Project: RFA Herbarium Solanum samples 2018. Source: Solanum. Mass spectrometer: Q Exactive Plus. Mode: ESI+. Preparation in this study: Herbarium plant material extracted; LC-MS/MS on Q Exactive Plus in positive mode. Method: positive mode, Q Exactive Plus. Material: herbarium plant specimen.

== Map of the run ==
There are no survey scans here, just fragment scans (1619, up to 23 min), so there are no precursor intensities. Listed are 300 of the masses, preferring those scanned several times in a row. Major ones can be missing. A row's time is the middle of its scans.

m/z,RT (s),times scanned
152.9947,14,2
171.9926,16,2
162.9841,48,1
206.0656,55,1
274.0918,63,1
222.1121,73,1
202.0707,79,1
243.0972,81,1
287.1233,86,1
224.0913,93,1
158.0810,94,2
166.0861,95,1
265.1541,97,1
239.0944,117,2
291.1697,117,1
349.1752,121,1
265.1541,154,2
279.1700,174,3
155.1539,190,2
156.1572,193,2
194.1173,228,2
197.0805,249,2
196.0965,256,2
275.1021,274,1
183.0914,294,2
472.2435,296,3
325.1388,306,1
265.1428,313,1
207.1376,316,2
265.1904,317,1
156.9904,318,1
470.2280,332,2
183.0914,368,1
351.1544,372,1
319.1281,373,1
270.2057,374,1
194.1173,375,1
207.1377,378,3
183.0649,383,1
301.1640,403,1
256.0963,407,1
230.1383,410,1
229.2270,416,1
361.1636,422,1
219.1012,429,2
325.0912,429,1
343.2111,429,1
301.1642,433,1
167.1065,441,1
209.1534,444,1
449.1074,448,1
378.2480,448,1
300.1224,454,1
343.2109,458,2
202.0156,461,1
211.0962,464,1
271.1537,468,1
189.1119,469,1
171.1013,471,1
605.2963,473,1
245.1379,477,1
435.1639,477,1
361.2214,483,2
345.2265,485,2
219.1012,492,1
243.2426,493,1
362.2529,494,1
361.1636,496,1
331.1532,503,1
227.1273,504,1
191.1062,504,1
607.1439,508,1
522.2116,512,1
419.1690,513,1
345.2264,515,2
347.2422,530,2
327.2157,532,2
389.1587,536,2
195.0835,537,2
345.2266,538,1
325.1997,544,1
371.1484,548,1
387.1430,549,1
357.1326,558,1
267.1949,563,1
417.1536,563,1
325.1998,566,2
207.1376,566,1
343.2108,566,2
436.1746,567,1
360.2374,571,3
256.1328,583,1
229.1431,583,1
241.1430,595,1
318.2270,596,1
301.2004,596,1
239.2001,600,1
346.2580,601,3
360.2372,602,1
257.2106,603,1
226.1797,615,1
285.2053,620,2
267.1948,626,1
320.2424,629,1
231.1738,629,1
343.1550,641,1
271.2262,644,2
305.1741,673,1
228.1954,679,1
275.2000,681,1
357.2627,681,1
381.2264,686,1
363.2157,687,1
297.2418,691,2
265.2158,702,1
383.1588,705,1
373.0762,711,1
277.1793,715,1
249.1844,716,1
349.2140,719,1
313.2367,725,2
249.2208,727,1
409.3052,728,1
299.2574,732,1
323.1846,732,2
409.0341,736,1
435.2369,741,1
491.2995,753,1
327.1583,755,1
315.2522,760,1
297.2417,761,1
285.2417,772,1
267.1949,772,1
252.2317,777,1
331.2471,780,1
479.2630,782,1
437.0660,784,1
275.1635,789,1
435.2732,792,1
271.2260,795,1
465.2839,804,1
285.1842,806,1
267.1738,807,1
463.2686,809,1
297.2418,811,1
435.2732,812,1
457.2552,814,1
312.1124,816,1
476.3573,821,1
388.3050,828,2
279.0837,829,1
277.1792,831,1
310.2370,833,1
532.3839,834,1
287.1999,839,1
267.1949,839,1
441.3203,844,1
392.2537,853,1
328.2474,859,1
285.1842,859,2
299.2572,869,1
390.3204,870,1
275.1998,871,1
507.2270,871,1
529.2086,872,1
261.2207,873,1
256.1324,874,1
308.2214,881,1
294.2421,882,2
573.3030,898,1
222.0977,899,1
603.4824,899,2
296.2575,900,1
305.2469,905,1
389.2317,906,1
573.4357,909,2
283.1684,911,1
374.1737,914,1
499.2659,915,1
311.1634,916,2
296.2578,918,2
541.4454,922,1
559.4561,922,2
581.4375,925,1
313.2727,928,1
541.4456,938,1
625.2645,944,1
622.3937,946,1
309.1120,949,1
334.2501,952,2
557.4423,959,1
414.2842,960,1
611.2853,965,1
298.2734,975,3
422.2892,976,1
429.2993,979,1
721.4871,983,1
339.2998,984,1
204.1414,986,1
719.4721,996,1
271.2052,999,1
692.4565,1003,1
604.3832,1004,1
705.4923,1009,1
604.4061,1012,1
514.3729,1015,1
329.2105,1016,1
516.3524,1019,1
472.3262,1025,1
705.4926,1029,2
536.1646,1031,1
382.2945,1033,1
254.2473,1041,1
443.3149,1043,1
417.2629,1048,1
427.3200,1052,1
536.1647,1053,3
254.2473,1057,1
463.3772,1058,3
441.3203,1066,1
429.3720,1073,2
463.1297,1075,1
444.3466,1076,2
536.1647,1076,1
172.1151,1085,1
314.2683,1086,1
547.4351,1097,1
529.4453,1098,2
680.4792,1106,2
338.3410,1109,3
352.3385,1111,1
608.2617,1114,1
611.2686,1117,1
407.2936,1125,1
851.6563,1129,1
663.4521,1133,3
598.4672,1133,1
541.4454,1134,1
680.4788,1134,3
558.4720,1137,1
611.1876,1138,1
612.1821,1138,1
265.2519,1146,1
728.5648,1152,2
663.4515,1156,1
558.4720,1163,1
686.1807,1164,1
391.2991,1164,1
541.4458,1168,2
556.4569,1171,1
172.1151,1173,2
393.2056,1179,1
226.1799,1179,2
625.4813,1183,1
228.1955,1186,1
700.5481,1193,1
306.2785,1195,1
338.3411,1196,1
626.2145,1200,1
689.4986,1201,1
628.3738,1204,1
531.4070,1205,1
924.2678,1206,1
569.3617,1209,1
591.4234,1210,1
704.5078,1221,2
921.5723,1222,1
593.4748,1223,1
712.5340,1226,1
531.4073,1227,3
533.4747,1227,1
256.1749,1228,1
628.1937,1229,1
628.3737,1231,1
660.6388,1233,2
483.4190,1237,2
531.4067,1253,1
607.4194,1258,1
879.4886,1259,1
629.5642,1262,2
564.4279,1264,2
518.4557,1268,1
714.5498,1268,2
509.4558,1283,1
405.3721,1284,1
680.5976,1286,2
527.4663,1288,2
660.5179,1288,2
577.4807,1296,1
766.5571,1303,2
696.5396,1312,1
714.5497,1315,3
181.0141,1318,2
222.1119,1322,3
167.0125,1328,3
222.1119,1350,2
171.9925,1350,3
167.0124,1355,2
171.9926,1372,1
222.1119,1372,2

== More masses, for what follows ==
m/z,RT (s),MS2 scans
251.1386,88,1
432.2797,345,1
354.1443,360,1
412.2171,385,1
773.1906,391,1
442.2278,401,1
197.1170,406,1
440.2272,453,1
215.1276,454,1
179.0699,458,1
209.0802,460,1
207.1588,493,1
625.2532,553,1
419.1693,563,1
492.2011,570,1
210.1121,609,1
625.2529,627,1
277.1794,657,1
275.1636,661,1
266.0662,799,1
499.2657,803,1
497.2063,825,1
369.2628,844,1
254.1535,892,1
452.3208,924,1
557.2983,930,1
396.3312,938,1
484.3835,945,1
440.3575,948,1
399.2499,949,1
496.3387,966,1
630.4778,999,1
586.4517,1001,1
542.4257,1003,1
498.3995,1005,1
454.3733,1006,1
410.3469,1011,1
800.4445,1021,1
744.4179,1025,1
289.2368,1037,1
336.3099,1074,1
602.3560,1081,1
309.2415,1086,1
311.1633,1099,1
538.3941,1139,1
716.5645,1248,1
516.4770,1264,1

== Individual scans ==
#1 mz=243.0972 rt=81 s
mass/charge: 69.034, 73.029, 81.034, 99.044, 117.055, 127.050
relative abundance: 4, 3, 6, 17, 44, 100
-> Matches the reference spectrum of Thymidine. Formula C10H14N2O5, ion [M+H]+, structure Cc1cn(C2CC(O)C(CO)O2)c(=O)nc1O. (Pyrimidine nucleosides).
Annotated peaks: 69.034 = C4H5O+; 73.029 = C3H5O2+; 81.034 = C5H5O+; 99.044 = C5H7O2+; 117.055 = C5H9O3+ (piece *C1CC(O)C(CO)O1); 127.050 = C5H7N2O2+ (piece *n1cc(C)c(O)nc1=O)

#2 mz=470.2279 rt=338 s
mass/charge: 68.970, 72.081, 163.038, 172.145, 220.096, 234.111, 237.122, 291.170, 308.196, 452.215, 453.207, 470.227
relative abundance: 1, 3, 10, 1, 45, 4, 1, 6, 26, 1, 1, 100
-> [M+H]+ of C25H31N3O6; a weak lead is NCCCN(CCCCNC(=O)C=Cc1ccc(O)c(O)c1)C(=O)C=Cc1ccc(O)c(O)c1 or something close to it.
Annotated peaks: 72.081 = C4H10N+; 163.038 = C9H7O3+; 220.096 = C12H14NO3+; 291.170 = C16H23N2O3+; 308.196 = C16H26N3O3+; 470.227 = C25H32N3O6+ precursor

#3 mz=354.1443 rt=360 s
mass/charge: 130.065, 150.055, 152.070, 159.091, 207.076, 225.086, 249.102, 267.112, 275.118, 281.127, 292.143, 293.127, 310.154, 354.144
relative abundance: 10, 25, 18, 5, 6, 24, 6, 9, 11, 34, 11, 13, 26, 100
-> [M+H]+ of C19H19N3O4; a weak lead is Cc1ncc(CO)c(C2NC(C(=O)O)Cc3c2[nH]c2ccccc32)c1O or something close to it.
Annotated peaks: 130.065 = C9H8N+; 150.055 = C8H8NO2+; 152.070 = C8H10NO2+; 159.091 = C10H11N2+; 207.076 = C10H11N2O3+; 225.086 = C10H13N2O4+; 249.102 = C16H13N2O+; 267.112 = C16H15N2O2+; 275.118 = C18H15N2O+; 281.127 = C17H17N2O2+; 292.143 = C18H18N3O+; 293.127 = C18H17N2O2+; 310.154 = C18H20N3O2+; 354.144 = C19H20N3O4+ precursor
Possible structures for C19H19N3O4 [M+H]+ (probability): Cc1ncc(CO)c(C2NC(C(=O)O)Cc3c2[nH]c2ccccc32)c1O: 0.40; Cc1ncc(CO)c(C=NC(Cc2c[nH]c3ccccc23)C(=O)O)c1O: 0.05; O=C(O)C1=CC(=CC=NC(Cc2c[nH]c3ccccc23)C(=O)O)CCN1: 0.04; other: 0.51

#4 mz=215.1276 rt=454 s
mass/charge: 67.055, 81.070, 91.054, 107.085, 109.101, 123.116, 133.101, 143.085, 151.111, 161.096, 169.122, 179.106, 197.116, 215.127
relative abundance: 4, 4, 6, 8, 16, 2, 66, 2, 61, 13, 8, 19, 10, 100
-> Tentatively the lipid FA 11:2;O2 (C11H18O4, [M+H]+).
Annotated peaks: 67.055 = C5H7+; 81.070 = C6H9+; 91.054 = C7H7+; 107.085 = C8H11+; 109.101 = C8H13+; 133.101 = C10H13+; 151.111 = C10H15O+; 161.096 = C11H13O+; 169.122 = C10H17O2+; 179.106 = C11H15O2+; 197.116 = C11H17O3+; 215.127 = C11H19O4+ precursor

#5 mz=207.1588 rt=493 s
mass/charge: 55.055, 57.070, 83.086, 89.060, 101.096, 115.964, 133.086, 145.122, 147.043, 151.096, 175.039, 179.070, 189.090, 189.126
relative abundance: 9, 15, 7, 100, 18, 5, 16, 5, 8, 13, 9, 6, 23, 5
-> [M+H]+ of C10H22O4; best candidate, uncertain: Triethylene glycol monobutyl ether, CCCCOCCOCCOCCO. Class: Organooxygen compounds.
Annotated peaks: 55.055 = C4H7+; 57.070 = C4H9+; 83.086 = C6H11+; 89.060 = C4H9O2+; 101.096 = C6H13O+; 133.086 = C6H13O3+; 145.122 = C8H17O2+; 151.096 = C6H15O4+
Possible structures for C10H22O4 [M+H]+ (probability): Triethylene glycol monobutyl ether, CCCCOCCOCCOCCO: 0.62; other: 0.38

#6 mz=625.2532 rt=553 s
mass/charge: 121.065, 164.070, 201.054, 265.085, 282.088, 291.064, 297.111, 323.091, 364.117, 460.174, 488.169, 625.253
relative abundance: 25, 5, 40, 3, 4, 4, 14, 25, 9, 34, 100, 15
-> [M+H]+ of C36H36N2O8; a weak lead is Cannabisin D, COc1cc(C2c3cc(O)c(OC)cc3C=C(C(=O)NCCc3ccc(O)cc3)C2C(=O)NCCc2ccc(O)cc2)ccc1O or something close to it.
Annotated peaks: 121.065 = C8H9O+; 164.070 = C9H10NO2+; 201.054 = C12H9O3+; 291.064 = C18H11O4+; 297.111 = C18H17O4+; 323.091 = C19H15O5+; 364.117 = C21H18NO5+; 460.174 = C27H26NO6+; 488.169 = C28H26NO7+; 625.253 = C36H37N2O8+ precursor
Possible structures for C36H36N2O8 [M+H]+ (probability): Cannabisin D, COc1cc(C2c3cc(O)c(OC)cc3C=C(C(=O)NCCc3ccc(O)cc3)C2C(=O)NCCc2ccc(O)cc2)ccc1O: 0.32; COc1cc(C2c3cc(O)c(OC)cc3C(=CC(=O)NCCc3ccc(O)cc3)C2C(=O)NCCc2ccc(O)cc2)ccc1O: 0.08; Grossamide or its isomer, COc1cc(C2Oc3c(OC)cc(C=CC(=O)NCCc4ccc(O)cc4)cc3C2C(=O)NCCc2ccc(O)cc2)ccc1O: 0.06; Heliotropamide, COc1cc(C=C2C(=O)N(CCc3ccc(O)cc3)C(c3ccc(O)c(OC)c3)C2C(=O)NCCc2ccc(O)cc2)ccc1O: 0.03; COc1cc(C=C(C(=O)NCCc2ccc(O)cc2)C(=Cc2ccc(O)c(OC)c2)C(=O)NCCc2ccc(O)cc2)ccc1O: 0.03; other: 0.48

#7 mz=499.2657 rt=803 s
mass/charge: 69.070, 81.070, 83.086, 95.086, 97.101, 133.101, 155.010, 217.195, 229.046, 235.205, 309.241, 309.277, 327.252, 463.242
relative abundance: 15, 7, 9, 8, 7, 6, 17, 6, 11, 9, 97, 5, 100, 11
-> Tentatively the lipid LPG 16:1;O (C22H43O10P, [M+H]+).
Annotated peaks: 69.070 = C5H9+; 81.070 = C6H9+; 83.086 = C6H11+; 95.086 = C7H11+; 97.101 = C7H13+; 133.101 = C10H13+; 155.010 = C3H8O5P+; 217.195 = C16H25+; 229.046 = C6H14O7P+; 235.205 = C16H27O+; 309.241 = C19H33O3+; 327.252 = C19H35O4+

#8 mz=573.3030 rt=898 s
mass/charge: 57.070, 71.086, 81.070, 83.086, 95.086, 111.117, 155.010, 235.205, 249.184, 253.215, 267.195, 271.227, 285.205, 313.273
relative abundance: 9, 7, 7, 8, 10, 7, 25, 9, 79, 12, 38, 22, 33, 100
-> Tentatively the lipid LPI 16:0 (C25H49O12P, [M+H]+). A better scan would help confirm this.
Annotated peaks: 57.070 = C4H9+; 71.086 = C5H11+; 81.070 = C6H9+; 83.086 = C6H11+; 95.086 = C7H11+; 111.117 = C8H15+; 155.010 = C3H8O5P+; 235.205 = C16H27O+; 249.184 = C16H25O2+; 253.215 = C16H29O2+; 267.195 = C16H27O3+; 271.227 = C16H31O3+; 285.205 = C16H29O4+; 313.273 = C19H37O3+

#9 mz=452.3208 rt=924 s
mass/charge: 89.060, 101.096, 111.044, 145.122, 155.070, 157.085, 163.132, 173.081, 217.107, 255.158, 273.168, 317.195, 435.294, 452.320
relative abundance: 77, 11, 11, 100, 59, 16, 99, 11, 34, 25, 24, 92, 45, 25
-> Likely Bis[2-(2-butoxyethoxy)ethyl] hexandioate, CCCCOCCOCCOC(=O)CCCCC(=O)OCCOCCOCCCC (C22H42O8, [M+NH4]+).
Annotated peaks: 89.060 = C4H9O2+; 101.096 = C6H13O+ (piece *CCOCCCC); 111.044 = C6H7O2+; 145.122 = C8H17O2+ (piece *CCOCCOCCCC); 155.070 = C8H11O3+; 157.085 = C8H13O3+; 163.132 = C8H19O3+ (piece *OCCOCCOCCCC); 173.081 = C8H13O4+; 217.107 = C10H17O5+; 435.294 = C22H43O8+; 452.320 = C22H46NO8+ precursor
Possible structures for C22H42O8 [M+NH4]+ (probability): Bis[2-(2-butoxyethoxy)ethyl] hexandioate, CCCCOCCOCCOC(=O)CCCCC(=O)OCCOCCOCCCC: 0.70; bis[2-[2-(2-methylpropoxy)ethoxy]ethyl] hexanedioate, CC(C)COCCOCCOC(=O)CCCCC(=O)OCCOCCOCC(C)C: 0.07; bis[2-(2-butoxyethoxy)ethyl] 3-methylpentanedioate, CCCCOCCOCCOC(=O)CC(C)CC(=O)OCCOCCOCCCC: 0.03; other: 0.20

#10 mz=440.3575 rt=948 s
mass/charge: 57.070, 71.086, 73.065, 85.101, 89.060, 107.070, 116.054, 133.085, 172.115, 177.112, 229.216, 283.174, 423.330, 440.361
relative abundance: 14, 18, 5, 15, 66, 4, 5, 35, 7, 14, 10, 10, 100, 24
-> [M+NH4]+ of C22H46O7; a weak lead is CCCCCCCCCCOCCOCCOCCOCCOCCOCCO or something close to it. Class: Organooxygen compounds.
Annotated peaks: 57.070 = C4H9+; 71.086 = C5H11+; 73.065 = C4H9O+; 85.101 = C6H13+; 89.060 = C4H9O2+; 107.070 = C4H11O3+; 133.085 = C6H13O3+; 177.112 = C8H17O4+; 229.216 = C14H29O2+; 423.330 = C22H47O7+; 440.361 = C22H50NO7+ precursor

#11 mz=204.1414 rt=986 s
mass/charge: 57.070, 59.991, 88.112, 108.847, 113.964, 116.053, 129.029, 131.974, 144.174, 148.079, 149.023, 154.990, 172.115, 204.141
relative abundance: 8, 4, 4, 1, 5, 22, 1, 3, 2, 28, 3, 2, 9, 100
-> [M+H]+ of C10H21NOS; best candidate, uncertain: O-methyl N,N-dibutylcarbamothioate, CCCCN(CCCC)C(=S)OC. Class: Organonitrogen compounds.
Annotated peaks: 57.070 = C4H9+; 59.991 = CH2NS+; 88.112 = C5H14N+; 116.053 = C5H10NS+; 144.174 = C9H22N+; 148.079 = C6H14NOS+; 172.115 = C9H18NS+; 204.141 = C10H22NOS+ precursor
Possible structures for C10H21NOS [M+H]+ (probability): O-methyl N,N-dibutylcarbamothioate, CCCCN(CCCC)C(=S)OC: 0.69; other: 0.31

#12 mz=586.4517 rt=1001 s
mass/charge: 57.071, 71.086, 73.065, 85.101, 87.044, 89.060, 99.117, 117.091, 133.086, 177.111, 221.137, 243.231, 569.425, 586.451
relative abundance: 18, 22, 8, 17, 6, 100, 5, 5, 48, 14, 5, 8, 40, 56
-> [M+NH4]+ of C29H60O10; a weak lead is CCCCCCCCCCCOCCOCCOCCOCCOCCOCCOCCOCCOCCO or something close to it. Class: Organooxygen compounds.
Annotated peaks: 57.071 = C4H9+; 71.086 = C5H11+; 73.065 = C4H9O+; 85.101 = C6H13+; 87.044 = C4H7O2+; 89.060 = C4H9O2+; 99.117 = C7H15+; 117.091 = C6H13O2+; 133.086 = C6H13O3+; 177.111 = C8H17O4+; 221.137 = C10H21O5+; 243.231 = C15H31O2+; 569.425 = C29H61O10+; 586.451 = C29H64NO10+ precursor

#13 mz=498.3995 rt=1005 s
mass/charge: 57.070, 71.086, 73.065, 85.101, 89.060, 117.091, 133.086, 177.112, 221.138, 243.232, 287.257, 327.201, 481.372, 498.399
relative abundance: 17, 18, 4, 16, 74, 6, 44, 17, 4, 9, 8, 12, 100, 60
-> [M+NH4]+ of C25H52O8; a weak lead is CCCCCCCCCCCOCCOCCOCCOCCOCCOCCOCCO or something close to it. Class: Organooxygen compounds.
Annotated peaks: 57.070 = C4H9+; 71.086 = C5H11+; 85.101 = C6H13+; 89.060 = C4H9O2+; 117.091 = C6H13O2+; 133.086 = C6H13O3+; 177.112 = C8H17O4+; 221.138 = C10H21O5+; 243.232 = C15H31O2+; 327.201 = C14H31O8+; 481.372 = C25H53O8+; 498.399 = C25H56NO8+ precursor

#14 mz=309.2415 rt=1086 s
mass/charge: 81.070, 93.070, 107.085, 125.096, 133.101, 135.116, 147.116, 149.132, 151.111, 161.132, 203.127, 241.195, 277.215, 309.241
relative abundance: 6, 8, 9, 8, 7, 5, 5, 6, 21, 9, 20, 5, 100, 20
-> Probably FA 18:3;O methyl ester, C19H32O3, as [M+H]+.
Annotated peaks: 81.070 = C6H9+; 93.070 = C7H9+; 107.085 = C8H11+; 125.096 = C8H13O+; 133.101 = C10H13+; 135.116 = C10H15+; 147.116 = C11H15+; 149.132 = C11H17+; 151.111 = C10H15O+; 161.132 = C12H17+; 241.195 = C18H25+; 277.215 = C18H29O2+; 309.241 = C19H33O3+ precursor

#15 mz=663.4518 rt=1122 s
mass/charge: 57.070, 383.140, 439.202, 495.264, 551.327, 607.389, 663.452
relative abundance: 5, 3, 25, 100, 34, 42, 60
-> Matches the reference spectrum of Tris(2,4-di-tert-butylphenyl)phosphate. Formula C42H63O4P, ion [M+H]+, structure CC(C)(C)c1ccc(OP(=O)(Oc2ccc(C(C)(C)C)cc2C(C)(C)C)Oc2ccc(C(C)(C)C)cc2C(C)(C)C)c(C(C)(C)C)c1.
Annotated peaks: 383.140 = C22H24O4P+; 439.202 = C26H32O4P+; 495.264 = C30H40O4P+; 551.327 = C34H48O4P+; 607.389 = C38H56O4P+; 663.452 = C42H64O4P+ precursor

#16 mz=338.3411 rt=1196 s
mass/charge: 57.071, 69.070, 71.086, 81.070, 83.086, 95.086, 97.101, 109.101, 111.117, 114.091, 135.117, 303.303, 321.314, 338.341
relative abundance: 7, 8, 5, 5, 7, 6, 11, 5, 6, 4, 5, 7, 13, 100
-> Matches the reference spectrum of FA 22:1 amide: C22H43NO, ion [M+H]+. Compound class: fatty acid amide.
Annotated peaks: 57.071 = C4H9+; 69.070 = C5H9+; 71.086 = C5H11+; 81.070 = C6H9+; 83.086 = C6H11+; 95.086 = C7H11+; 97.101 = C7H13+; 109.101 = C8H13+; 111.117 = C8H15+; 114.091 = C6H12NO+; 135.117 = C10H15+; 303.303 = C22H39+; 321.314 = C22H41O+; 338.341 = C22H44NO+ precursor

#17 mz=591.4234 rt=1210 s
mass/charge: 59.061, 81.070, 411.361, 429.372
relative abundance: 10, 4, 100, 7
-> [M+H]+ of C35H58O7; a weak lead is CCC(CCC(C)C1CCC2C3C(=O)C=C4CC(OC5OC(CO)C(O)C(O)C5O)CCC4(C)C3CCC12C)C(C)C or something close to it.
Annotated peaks: 81.070 = C6H9+; 411.361 = C29H47O+; 429.372 = C29H49O2+

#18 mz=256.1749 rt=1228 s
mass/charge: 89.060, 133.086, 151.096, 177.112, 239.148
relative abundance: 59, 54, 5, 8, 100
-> [M+NH4]+ of C10H22O6; best candidate, uncertain: pentaethylene glycol, OCCOCCOCCOCCOCCO. Class: Organooxygen compounds.
Annotated peaks: 89.060 = C4H9O2+; 133.086 = C6H13O3+; 151.096 = C6H15O4+; 177.112 = C8H17O4+; 239.148 = C10H23O6+
Possible structures for C10H22O6 [M+NH4]+ (probability): pentaethylene glycol, OCCOCCOCCOCCOCCO: 0.51; other: 0.49

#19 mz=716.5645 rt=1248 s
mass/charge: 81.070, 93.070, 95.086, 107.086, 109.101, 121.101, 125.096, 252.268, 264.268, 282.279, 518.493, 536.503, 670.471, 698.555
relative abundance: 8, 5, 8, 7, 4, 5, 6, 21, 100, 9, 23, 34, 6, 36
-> Tentative: HexCer 34:1;O3 (C40H77NO9, [M+H]+).
Annotated peaks: 252.268 = C17H34N+; 264.268 = C18H34N+; 282.279 = C18H36NO+; 536.503 = C34H66NO3+

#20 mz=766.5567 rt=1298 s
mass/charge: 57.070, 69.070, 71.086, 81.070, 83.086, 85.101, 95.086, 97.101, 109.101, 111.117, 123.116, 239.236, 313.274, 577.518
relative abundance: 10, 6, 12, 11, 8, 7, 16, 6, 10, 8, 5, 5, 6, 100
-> phosphatidylglycerol (or its isomer BMP); PG 34:1; C40H77O10P; [M+NH4]+.
Annotated peaks: 57.070 = C4H9+; 69.070 = C5H9+; 71.086 = C5H11+; 81.070 = C6H9+; 83.086 = C6H11+; 85.101 = C6H13+; 95.086 = C7H11+; 97.101 = C7H13+; 109.101 = C8H13+; 111.117 = C8H15+; 123.116 = C9H15+; 239.236 = C16H31O+; 313.274 = C19H37O3+; 577.518 = C37H69O4+

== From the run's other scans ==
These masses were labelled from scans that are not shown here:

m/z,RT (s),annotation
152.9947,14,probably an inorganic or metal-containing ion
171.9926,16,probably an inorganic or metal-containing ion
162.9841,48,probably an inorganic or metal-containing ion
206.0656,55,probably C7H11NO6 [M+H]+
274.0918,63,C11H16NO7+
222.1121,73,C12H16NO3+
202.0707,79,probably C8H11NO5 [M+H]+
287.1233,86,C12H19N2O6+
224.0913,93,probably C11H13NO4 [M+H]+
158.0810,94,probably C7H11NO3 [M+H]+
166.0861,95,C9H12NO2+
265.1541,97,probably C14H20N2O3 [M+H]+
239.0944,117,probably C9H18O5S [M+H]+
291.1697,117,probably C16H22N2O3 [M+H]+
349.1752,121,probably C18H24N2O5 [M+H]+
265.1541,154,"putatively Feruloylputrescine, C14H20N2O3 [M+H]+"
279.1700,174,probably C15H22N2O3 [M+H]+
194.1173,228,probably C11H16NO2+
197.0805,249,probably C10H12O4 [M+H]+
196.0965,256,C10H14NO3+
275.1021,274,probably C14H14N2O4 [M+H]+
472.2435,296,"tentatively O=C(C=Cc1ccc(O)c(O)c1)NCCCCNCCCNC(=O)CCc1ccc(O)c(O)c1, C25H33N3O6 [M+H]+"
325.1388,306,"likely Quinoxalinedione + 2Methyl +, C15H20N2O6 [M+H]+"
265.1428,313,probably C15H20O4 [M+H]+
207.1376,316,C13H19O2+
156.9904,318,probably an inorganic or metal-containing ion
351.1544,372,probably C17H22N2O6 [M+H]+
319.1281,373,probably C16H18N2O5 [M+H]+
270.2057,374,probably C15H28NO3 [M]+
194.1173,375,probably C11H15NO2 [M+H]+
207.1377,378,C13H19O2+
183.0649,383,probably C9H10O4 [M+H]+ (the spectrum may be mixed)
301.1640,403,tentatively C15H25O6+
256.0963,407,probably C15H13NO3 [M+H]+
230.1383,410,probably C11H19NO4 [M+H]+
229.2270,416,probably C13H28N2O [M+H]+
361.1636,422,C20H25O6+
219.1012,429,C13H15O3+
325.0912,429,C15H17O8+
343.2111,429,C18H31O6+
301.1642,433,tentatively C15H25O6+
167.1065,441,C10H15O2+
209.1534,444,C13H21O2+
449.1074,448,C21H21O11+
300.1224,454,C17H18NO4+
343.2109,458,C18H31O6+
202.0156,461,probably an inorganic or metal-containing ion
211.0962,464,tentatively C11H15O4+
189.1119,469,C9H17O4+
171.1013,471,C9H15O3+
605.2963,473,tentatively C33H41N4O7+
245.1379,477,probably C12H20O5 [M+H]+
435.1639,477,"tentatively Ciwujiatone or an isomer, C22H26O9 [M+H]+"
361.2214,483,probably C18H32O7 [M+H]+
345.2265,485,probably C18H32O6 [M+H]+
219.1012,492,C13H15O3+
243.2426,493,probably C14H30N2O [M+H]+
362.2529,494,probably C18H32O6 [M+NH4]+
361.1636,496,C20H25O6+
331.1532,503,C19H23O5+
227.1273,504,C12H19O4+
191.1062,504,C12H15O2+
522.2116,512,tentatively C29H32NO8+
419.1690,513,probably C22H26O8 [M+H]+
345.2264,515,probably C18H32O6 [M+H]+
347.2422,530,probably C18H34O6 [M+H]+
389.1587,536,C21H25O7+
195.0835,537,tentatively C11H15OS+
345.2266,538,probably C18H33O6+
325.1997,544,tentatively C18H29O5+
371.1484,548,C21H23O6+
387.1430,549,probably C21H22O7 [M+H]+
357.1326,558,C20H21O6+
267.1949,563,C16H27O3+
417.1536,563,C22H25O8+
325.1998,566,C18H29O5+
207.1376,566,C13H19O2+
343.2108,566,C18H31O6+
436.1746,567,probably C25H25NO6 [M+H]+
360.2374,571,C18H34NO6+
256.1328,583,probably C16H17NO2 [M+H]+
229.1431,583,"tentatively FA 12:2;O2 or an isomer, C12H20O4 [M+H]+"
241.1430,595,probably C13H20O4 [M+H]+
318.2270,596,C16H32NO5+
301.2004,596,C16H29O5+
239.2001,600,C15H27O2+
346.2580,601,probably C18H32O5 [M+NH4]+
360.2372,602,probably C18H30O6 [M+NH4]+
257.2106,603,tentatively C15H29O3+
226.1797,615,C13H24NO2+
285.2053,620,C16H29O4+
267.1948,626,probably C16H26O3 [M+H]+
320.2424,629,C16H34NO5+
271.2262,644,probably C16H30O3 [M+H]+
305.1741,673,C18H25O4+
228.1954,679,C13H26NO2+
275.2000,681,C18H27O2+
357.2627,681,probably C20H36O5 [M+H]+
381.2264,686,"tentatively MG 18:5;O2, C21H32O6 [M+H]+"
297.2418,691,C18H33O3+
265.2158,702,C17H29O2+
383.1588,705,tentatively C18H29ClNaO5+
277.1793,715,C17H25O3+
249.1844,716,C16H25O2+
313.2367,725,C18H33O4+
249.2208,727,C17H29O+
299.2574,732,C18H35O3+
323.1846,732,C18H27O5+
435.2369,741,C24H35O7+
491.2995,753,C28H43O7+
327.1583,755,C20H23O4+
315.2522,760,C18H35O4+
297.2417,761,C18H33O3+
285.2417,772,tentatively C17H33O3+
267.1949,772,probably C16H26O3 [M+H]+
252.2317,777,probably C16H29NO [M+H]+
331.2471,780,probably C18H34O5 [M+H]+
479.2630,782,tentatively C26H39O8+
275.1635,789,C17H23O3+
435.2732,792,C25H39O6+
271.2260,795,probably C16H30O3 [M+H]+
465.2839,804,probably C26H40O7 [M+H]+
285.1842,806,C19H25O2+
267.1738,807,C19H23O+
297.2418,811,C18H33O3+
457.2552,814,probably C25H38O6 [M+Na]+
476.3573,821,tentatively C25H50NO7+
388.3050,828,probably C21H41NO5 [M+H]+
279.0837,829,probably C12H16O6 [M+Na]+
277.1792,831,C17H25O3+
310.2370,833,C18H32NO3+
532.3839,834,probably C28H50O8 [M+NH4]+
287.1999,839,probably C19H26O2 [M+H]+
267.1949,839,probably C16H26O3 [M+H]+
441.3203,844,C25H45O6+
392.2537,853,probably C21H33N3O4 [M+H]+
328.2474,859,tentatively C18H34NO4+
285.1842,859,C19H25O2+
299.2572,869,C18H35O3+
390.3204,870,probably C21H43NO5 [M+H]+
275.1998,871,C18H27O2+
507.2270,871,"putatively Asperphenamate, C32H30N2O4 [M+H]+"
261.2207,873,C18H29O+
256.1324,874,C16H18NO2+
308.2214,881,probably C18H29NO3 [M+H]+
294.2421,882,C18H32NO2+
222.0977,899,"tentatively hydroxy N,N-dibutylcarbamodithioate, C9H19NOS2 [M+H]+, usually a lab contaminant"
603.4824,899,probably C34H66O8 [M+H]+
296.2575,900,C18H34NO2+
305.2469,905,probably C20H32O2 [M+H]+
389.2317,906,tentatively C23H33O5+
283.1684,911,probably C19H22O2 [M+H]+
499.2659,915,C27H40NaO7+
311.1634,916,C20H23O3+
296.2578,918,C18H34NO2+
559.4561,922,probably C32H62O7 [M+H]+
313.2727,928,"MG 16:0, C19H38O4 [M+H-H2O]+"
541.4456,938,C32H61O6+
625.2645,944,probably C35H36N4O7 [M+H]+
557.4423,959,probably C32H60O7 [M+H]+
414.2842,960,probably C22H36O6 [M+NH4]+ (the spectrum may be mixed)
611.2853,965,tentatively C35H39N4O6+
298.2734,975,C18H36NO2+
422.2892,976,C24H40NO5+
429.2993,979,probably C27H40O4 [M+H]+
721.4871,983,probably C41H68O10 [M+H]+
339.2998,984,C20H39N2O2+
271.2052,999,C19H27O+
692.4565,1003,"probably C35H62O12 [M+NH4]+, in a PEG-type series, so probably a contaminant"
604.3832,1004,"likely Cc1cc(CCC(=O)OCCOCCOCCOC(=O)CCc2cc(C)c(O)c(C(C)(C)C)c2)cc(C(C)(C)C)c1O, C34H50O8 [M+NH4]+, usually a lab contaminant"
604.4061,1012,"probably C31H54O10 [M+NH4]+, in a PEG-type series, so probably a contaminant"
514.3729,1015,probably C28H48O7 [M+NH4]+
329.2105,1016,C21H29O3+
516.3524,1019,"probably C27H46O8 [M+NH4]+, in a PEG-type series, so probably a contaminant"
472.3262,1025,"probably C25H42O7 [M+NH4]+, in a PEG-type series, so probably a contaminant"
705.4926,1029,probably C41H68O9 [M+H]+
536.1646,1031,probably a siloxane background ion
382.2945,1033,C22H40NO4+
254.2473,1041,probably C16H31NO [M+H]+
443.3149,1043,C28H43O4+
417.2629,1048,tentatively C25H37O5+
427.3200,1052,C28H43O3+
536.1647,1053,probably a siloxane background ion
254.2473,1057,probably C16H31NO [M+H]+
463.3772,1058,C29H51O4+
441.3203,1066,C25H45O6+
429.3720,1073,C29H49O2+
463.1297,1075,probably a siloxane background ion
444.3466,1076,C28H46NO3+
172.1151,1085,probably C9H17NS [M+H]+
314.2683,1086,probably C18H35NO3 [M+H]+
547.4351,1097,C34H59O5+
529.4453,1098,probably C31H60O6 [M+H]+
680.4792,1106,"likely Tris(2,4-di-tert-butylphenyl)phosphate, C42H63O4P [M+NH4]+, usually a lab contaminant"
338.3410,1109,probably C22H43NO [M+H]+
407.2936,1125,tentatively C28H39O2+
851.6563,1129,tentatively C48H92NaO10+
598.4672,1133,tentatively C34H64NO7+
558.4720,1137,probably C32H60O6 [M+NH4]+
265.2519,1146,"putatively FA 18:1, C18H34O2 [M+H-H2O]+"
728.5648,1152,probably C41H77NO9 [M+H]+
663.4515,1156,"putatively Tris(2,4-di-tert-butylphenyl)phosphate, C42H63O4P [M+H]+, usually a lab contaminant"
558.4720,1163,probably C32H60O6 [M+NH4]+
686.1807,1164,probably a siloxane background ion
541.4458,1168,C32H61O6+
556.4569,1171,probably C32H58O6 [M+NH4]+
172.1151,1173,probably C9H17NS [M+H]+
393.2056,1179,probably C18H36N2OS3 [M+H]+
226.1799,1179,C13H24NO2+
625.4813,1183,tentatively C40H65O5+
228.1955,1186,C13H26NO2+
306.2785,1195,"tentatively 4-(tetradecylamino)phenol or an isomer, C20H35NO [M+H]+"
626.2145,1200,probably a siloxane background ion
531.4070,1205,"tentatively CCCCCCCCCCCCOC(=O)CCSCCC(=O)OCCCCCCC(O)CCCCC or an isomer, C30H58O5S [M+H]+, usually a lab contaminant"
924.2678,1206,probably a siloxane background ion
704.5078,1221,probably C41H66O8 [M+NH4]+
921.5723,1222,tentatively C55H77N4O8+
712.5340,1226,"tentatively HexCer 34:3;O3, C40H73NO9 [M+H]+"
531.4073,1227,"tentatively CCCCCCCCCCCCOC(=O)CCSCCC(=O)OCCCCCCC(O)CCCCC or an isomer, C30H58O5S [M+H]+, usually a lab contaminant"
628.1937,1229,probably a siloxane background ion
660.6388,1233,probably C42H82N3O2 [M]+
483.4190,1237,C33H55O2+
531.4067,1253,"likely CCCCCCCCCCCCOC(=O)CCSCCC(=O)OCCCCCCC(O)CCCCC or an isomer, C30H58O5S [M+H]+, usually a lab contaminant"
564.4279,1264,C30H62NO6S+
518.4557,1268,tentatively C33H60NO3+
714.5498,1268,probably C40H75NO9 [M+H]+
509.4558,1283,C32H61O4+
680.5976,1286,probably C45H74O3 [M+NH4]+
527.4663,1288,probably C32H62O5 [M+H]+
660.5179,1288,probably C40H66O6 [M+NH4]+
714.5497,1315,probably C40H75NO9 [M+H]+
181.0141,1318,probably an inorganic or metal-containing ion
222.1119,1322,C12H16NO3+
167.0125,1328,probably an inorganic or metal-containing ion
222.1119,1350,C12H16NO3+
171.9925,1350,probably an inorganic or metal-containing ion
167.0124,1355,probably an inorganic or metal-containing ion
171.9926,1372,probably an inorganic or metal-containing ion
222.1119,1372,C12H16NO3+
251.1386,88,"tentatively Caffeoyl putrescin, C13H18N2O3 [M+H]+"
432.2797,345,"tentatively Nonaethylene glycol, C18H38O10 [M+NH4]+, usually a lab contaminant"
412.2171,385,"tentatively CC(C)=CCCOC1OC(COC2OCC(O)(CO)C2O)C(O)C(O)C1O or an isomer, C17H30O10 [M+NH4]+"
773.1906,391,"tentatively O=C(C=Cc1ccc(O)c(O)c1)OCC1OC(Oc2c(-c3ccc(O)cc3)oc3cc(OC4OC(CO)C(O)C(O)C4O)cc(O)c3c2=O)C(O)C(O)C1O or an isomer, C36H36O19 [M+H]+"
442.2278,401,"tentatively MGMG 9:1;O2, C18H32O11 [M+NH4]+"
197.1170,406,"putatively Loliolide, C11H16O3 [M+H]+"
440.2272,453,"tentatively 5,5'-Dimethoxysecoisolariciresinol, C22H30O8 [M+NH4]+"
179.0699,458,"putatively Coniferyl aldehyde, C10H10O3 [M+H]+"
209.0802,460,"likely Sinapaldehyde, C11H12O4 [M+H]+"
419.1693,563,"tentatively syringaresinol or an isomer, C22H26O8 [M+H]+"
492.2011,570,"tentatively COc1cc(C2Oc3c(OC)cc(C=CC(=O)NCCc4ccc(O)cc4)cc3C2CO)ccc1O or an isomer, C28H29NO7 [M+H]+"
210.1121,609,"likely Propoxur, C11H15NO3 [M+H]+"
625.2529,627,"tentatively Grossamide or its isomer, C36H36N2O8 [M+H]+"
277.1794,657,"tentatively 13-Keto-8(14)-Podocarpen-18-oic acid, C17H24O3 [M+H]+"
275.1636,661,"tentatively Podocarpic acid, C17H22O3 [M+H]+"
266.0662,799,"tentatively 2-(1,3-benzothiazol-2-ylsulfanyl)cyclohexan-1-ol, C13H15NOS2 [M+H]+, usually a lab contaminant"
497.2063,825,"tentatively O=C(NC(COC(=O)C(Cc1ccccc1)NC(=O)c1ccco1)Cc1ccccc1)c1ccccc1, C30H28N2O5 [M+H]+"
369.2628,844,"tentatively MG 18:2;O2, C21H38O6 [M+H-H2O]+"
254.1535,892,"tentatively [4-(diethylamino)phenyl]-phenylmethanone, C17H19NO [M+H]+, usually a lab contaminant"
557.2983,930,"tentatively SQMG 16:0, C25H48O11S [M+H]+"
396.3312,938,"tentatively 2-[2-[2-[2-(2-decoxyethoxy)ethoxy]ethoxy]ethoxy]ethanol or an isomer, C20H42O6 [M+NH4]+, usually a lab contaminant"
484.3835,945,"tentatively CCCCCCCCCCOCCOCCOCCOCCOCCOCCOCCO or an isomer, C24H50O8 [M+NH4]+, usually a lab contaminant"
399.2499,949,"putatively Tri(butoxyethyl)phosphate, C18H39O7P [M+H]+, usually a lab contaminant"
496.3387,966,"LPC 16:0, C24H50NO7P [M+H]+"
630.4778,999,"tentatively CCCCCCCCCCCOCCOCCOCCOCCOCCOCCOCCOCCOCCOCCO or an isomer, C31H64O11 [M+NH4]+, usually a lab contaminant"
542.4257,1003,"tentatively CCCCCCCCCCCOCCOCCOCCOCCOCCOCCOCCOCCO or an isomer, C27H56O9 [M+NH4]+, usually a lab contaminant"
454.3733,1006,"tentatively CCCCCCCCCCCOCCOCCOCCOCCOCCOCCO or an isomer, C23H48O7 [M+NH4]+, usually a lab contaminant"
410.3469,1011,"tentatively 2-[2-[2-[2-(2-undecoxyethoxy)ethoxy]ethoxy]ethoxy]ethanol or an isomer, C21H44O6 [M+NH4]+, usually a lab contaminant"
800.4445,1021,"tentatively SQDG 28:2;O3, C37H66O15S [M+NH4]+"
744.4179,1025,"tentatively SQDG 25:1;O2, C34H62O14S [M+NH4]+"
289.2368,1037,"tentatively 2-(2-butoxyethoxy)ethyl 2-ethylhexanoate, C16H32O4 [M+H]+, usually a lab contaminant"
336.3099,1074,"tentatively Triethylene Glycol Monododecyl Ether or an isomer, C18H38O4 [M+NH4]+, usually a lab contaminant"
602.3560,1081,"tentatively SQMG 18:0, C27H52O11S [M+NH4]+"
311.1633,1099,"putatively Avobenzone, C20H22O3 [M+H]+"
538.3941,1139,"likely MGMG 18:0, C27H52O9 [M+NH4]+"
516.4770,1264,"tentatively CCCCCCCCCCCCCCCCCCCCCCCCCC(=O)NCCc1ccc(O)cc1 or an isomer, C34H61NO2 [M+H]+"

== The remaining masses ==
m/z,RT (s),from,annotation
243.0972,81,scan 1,"putatively Thymidine, C10H14N2O5 [M+H]+"
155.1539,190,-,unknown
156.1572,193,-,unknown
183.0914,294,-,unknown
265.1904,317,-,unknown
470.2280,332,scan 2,"tentatively NCCCN(CCCCNC(=O)C=Cc1ccc(O)c(O)c1)C(=O)C=Cc1ccc(O)c(O)c1 or an isomer, C25H31N3O6 [M+H]+"
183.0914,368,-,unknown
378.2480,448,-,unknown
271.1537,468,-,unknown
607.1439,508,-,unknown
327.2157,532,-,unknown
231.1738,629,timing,probably [M+H-2H2O]+ of the molecule that gives 267.1948 (C16H26O3)
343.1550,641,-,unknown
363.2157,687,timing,probably [M+H-H2O]+ of the molecule that gives 381.2264 (tentatively MG 18:5;O2)
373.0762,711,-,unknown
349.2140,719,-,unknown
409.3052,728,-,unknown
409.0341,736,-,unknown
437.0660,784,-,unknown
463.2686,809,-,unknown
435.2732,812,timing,probably [M+H]+ of the molecule that gives 457.2552 (C25H38O6)
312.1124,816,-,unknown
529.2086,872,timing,probably [M+Na]+ of the molecule that gives 507.2270 (putatively Asperphenamate)
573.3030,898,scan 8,"tentatively LPI 16:0, C25H49O12P [M+H]+"
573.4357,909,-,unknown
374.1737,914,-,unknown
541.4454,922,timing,probably [M+H-H2O]+ of the molecule that gives 559.4561 (C32H62O7)
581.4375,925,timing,probably [M+Na]+ of the molecule that gives 559.4561 (C32H62O7)
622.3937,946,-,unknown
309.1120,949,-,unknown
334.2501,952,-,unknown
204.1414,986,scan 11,"tentatively O-methyl N,N-dibutylcarbamothioate, C10H21NOS [M+H]+, usually a lab contaminant"
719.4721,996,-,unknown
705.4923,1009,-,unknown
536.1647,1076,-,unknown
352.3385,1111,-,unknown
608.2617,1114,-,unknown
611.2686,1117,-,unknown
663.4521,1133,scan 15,"putatively Tris(2,4-di-tert-butylphenyl)phosphate, C42H63O4P [M+H]+, usually a lab contaminant"
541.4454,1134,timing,probably [M+H]+ of the molecule that gives 558.4720 (C32H60O6)
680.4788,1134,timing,"probably [M+NH4]+ of the molecule that gives 663.4521 (putatively Tris(2,4-di-tert-butylphenyl)phosphate), usually a lab contaminant"
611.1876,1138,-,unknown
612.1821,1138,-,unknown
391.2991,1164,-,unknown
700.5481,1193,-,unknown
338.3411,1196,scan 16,"putatively FA 22:1 amide, C22H43NO [M+H]+, usually a lab contaminant"
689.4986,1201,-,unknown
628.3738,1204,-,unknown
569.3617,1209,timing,"probably [M+K]+ of the molecule that gives 531.4070 (tentatively CCCCCCCCCCCCOC(=O)CCSCCC(=O)OCCCCCCC(O)CCCCC or an isomer), usually a lab contaminant"
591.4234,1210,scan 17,"tentatively CCC(CCC(C)C1CCC2C3C(=O)C=C4CC(OC5OC(CO)C(O)C(O)C5O)CCC4(C)C3CCC12C)C(C)C or an isomer, C35H58O7 [M+H]+"
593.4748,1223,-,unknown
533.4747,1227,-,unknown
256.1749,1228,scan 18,"tentatively pentaethylene glycol, C10H22O6 [M+NH4]+, usually a lab contaminant"
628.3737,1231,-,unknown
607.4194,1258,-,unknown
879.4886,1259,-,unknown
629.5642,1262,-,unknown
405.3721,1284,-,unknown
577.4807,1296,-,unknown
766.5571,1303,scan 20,"PG 34:1 or its isomer BMP, C40H77O10P [M+NH4]+"
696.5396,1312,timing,probably [M+H-H2O]+ of the molecule that gives 714.5497 (C40H75NO9)
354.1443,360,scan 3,"tentatively Cc1ncc(CO)c(C2NC(C(=O)O)Cc3c2[nH]c2ccccc32)c1O or an isomer, C19H19N3O4 [M+H]+"
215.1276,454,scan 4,"tentatively FA 11:2;O2, C11H18O4 [M+H]+"
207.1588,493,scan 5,"tentatively Triethylene glycol monobutyl ether, C10H22O4 [M+H]+, usually a lab contaminant"
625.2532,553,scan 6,"tentatively Cannabisin D or an isomer, C36H36N2O8 [M+H]+"
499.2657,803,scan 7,"tentatively LPG 16:1;O, C22H43O10P [M+H]+"
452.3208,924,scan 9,"likely Bis[2-(2-butoxyethoxy)ethyl] hexandioate, C22H42O8 [M+NH4]+, usually a lab contaminant"
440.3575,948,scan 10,"tentatively CCCCCCCCCCOCCOCCOCCOCCOCCOCCO or an isomer, C22H46O7 [M+NH4]+, usually a lab contaminant"
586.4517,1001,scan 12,"tentatively CCCCCCCCCCCOCCOCCOCCOCCOCCOCCOCCOCCOCCO or an isomer, C29H60O10 [M+NH4]+, usually a lab contaminant"
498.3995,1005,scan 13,"tentatively CCCCCCCCCCCOCCOCCOCCOCCOCCOCCOCCO or an isomer, C25H52O8 [M+NH4]+, usually a lab contaminant"
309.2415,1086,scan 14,"likely FA 18:3;O methyl ester, C19H32O3 [M+H]+"
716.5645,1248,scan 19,"tentatively HexCer 34:1;O3 or an isomer, C40H77NO9 [M+H]+"

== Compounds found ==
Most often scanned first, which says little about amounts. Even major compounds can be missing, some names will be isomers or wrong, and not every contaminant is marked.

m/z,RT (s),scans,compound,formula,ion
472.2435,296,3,tentatively O=C(C=Cc1ccc(O)c(O)c1)NCCCCNCCCNC(=O)CCc1ccc(O)c(O)c1,C25H33N3O6,[M+H]+
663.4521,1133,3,"putatively Tris(2,4-di-tert-butylphenyl)phosphate, usually a lab contaminant",C42H63O4P,[M+H]+
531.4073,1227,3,"tentatively CCCCCCCCCCCCOC(=O)CCSCCC(=O)OCCCCCCC(O)CCCCC or an isomer, usually a lab contaminant",C30H58O5S,[M+H]+
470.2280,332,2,tentatively NCCCN(CCCCNC(=O)C=Cc1ccc(O)c(O)c1)C(=O)C=Cc1ccc(O)c(O)c1 or an isomer,C25H31N3O6,[M+H]+
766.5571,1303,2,PG 34:1 or its isomer BMP,C40H77O10P,[M+NH4]+
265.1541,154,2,putatively Feruloylputrescine,C14H20N2O3,[M+H]+
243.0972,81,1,putatively Thymidine,C10H14N2O5,[M+H]+
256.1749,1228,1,"tentatively pentaethylene glycol, usually a lab contaminant",C10H22O6,[M+NH4]+
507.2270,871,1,putatively Asperphenamate,C32H30N2O4,[M+H]+
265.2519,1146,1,putatively FA 18:1,C18H34O2,[M+H-H2O]+
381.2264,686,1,tentatively MG 18:5;O2,C21H32O6,[M+H]+
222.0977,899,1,"tentatively hydroxy N,N-dibutylcarbamodithioate, usually a lab contaminant",C9H19NOS2,[M+H]+
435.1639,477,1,tentatively Ciwujiatone or an isomer,C22H26O9,[M+H]+
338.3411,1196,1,"putatively FA 22:1 amide, usually a lab contaminant",C22H43NO,[M+H]+
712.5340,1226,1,tentatively HexCer 34:3;O3,C40H73NO9,[M+H]+
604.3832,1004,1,"likely Cc1cc(CCC(=O)OCCOCCOCCOC(=O)CCc2cc(C)c(O)c(C(C)(C)C)c2)cc(C(C)(C)C)c1O, usually a lab contaminant",C34H50O8,[M+NH4]+
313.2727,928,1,MG 16:0,C19H38O4,[M+H-H2O]+
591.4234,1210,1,tentatively CCC(CCC(C)C1CCC2C3C(=O)C=C4CC(OC5OC(CO)C(O)C(O)C5O)CCC4(C)C3CCC12C)C(C)C or an isomer,C35H58O7,[M+H]+
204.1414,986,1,"tentatively O-methyl N,N-dibutylcarbamothioate, usually a lab contaminant",C10H21NOS,[M+H]+
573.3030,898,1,tentatively LPI 16:0,C25H49O12P,[M+H]+
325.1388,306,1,likely Quinoxalinedione + 2Methyl +,C15H20N2O6,[M+H]+
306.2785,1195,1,tentatively 4-(tetradecylamino)phenol or an isomer,C20H35NO,[M+H]+
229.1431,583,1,tentatively FA 12:2;O2 or an isomer,C12H20O4,[M+H]+
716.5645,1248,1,tentatively HexCer 34:1;O3 or an isomer,C40H77NO9,[M+H]+
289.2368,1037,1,"tentatively 2-(2-butoxyethoxy)ethyl 2-ethylhexanoate, usually a lab contaminant",C16H32O4,[M+H]+
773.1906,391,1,tentatively O=C(C=Cc1ccc(O)c(O)c1)OCC1OC(Oc2c(-c3ccc(O)cc3)oc3cc(OC4OC(CO)C(O)C(O)C4O)cc(O)c3c2=O)C(O)C(O)C1O or an isomer,C36H36O19,[M+H]+
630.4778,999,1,"tentatively CCCCCCCCCCCOCCOCCOCCOCCOCCOCCOCCOCCOCCOCCO or an isomer, usually a lab contaminant",C31H64O11,[M+NH4]+
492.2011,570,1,tentatively COc1cc(C2Oc3c(OC)cc(C=CC(=O)NCCc4ccc(O)cc4)cc3C2CO)ccc1O or an isomer,C28H29NO7,[M+H]+
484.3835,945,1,"tentatively CCCCCCCCCCOCCOCCOCCOCCOCCOCCOCCO or an isomer, usually a lab contaminant",C24H50O8,[M+NH4]+
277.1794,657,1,tentatively 13-Keto-8(14)-Podocarpen-18-oic acid,C17H24O3,[M+H]+
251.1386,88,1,tentatively Caffeoyl putrescin,C13H18N2O3,[M+H]+
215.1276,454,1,tentatively FA 11:2;O2,C11H18O4,[M+H]+
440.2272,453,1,"tentatively 5,5'-Dimethoxysecoisolariciresinol",C22H30O8,[M+NH4]+
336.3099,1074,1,"tentatively Triethylene Glycol Monododecyl Ether or an isomer, usually a lab contaminant",C18H38O4,[M+NH4]+
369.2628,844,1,tentatively MG 18:2;O2,C21H38O6,[M+H-H2O]+
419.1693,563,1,tentatively syringaresinol or an isomer,C22H26O8,[M+H]+
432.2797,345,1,"tentatively Nonaethylene glycol, usually a lab contaminant",C18H38O10,[M+NH4]+
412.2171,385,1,tentatively CC(C)=CCCOC1OC(COC2OCC(O)(CO)C2O)C(O)C(O)C1O or an isomer,C17H30O10,[M+NH4]+
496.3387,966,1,LPC 16:0,C24H50NO7P,[M+H]+
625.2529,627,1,tentatively Grossamide or its isomer,C36H36N2O8,[M+H]+
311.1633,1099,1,putatively Avobenzone,C20H22O3,[M+H]+
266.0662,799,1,"tentatively 2-(1,3-benzothiazol-2-ylsulfanyl)cyclohexan-1-ol, usually a lab contaminant",C13H15NOS2,[M+H]+
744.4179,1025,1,tentatively SQDG 25:1;O2,C34H62O14S,[M+NH4]+
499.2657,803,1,tentatively LPG 16:1;O,C22H43O10P,[M+H]+
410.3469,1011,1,"tentatively 2-[2-[2-[2-(2-undecoxyethoxy)ethoxy]ethoxy]ethoxy]ethanol or an isomer, usually a lab contaminant",C21H44O6,[M+NH4]+
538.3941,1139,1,likely MGMG 18:0,C27H52O9,[M+NH4]+
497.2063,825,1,tentatively O=C(NC(COC(=O)C(Cc1ccccc1)NC(=O)c1ccco1)Cc1ccccc1)c1ccccc1,C30H28N2O5,[M+H]+
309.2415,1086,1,likely FA 18:3;O methyl ester,C19H32O3,[M+H]+
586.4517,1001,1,"tentatively CCCCCCCCCCCOCCOCCOCCOCCOCCOCCOCCOCCOCCO or an isomer, usually a lab contaminant",C29H60O10,[M+NH4]+
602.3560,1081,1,tentatively SQMG 18:0,C27H52O11S,[M+NH4]+
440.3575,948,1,"tentatively CCCCCCCCCCOCCOCCOCCOCCOCCOCCO or an isomer, usually a lab contaminant",C22H46O7,[M+NH4]+
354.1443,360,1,tentatively Cc1ncc(CO)c(C2NC(C(=O)O)Cc3c2[nH]c2ccccc32)c1O or an isomer,C19H19N3O4,[M+H]+
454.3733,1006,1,"tentatively CCCCCCCCCCCOCCOCCOCCOCCOCCOCCO or an isomer, usually a lab contaminant",C23H48O7,[M+NH4]+
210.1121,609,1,likely Propoxur,C11H15NO3,[M+H]+
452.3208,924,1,"likely Bis[2-(2-butoxyethoxy)ethyl] hexandioate, usually a lab contaminant",C22H42O8,[M+NH4]+
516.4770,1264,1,tentatively CCCCCCCCCCCCCCCCCCCCCCCCCC(=O)NCCc1ccc(O)cc1 or an isomer,C34H61NO2,[M+H]+
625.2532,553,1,tentatively Cannabisin D or an isomer,C36H36N2O8,[M+H]+
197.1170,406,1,putatively Loliolide,C11H16O3,[M+H]+
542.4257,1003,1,"tentatively CCCCCCCCCCCOCCOCCOCCOCCOCCOCCOCCOCCO or an isomer, usually a lab contaminant",C27H56O9,[M+NH4]+
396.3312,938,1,"tentatively 2-[2-[2-[2-(2-decoxyethoxy)ethoxy]ethoxy]ethoxy]ethanol or an isomer, usually a lab contaminant",C20H42O6,[M+NH4]+
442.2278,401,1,tentatively MGMG 9:1;O2,C18H32O11,[M+NH4]+
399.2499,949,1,"putatively Tri(butoxyethyl)phosphate, usually a lab contaminant",C18H39O7P,[M+H]+
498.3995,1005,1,"tentatively CCCCCCCCCCCOCCOCCOCCOCCOCCOCCOCCO or an isomer, usually a lab contaminant",C25H52O8,[M+NH4]+
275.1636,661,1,tentatively Podocarpic acid,C17H22O3,[M+H]+
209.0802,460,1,likely Sinapaldehyde,C11H12O4,[M+H]+
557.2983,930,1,tentatively SQMG 16:0,C25H48O11S,[M+H]+
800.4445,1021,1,tentatively SQDG 28:2;O3,C37H66O15S,[M+NH4]+
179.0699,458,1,putatively Coniferyl aldehyde,C10H10O3,[M+H]+
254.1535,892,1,"tentatively [4-(diethylamino)phenyl]-phenylmethanone, usually a lab contaminant",C17H19NO,[M+H]+
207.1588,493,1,"tentatively Triethylene glycol monobutyl ether, usually a lab contaminant",C10H22O4,[M+H]+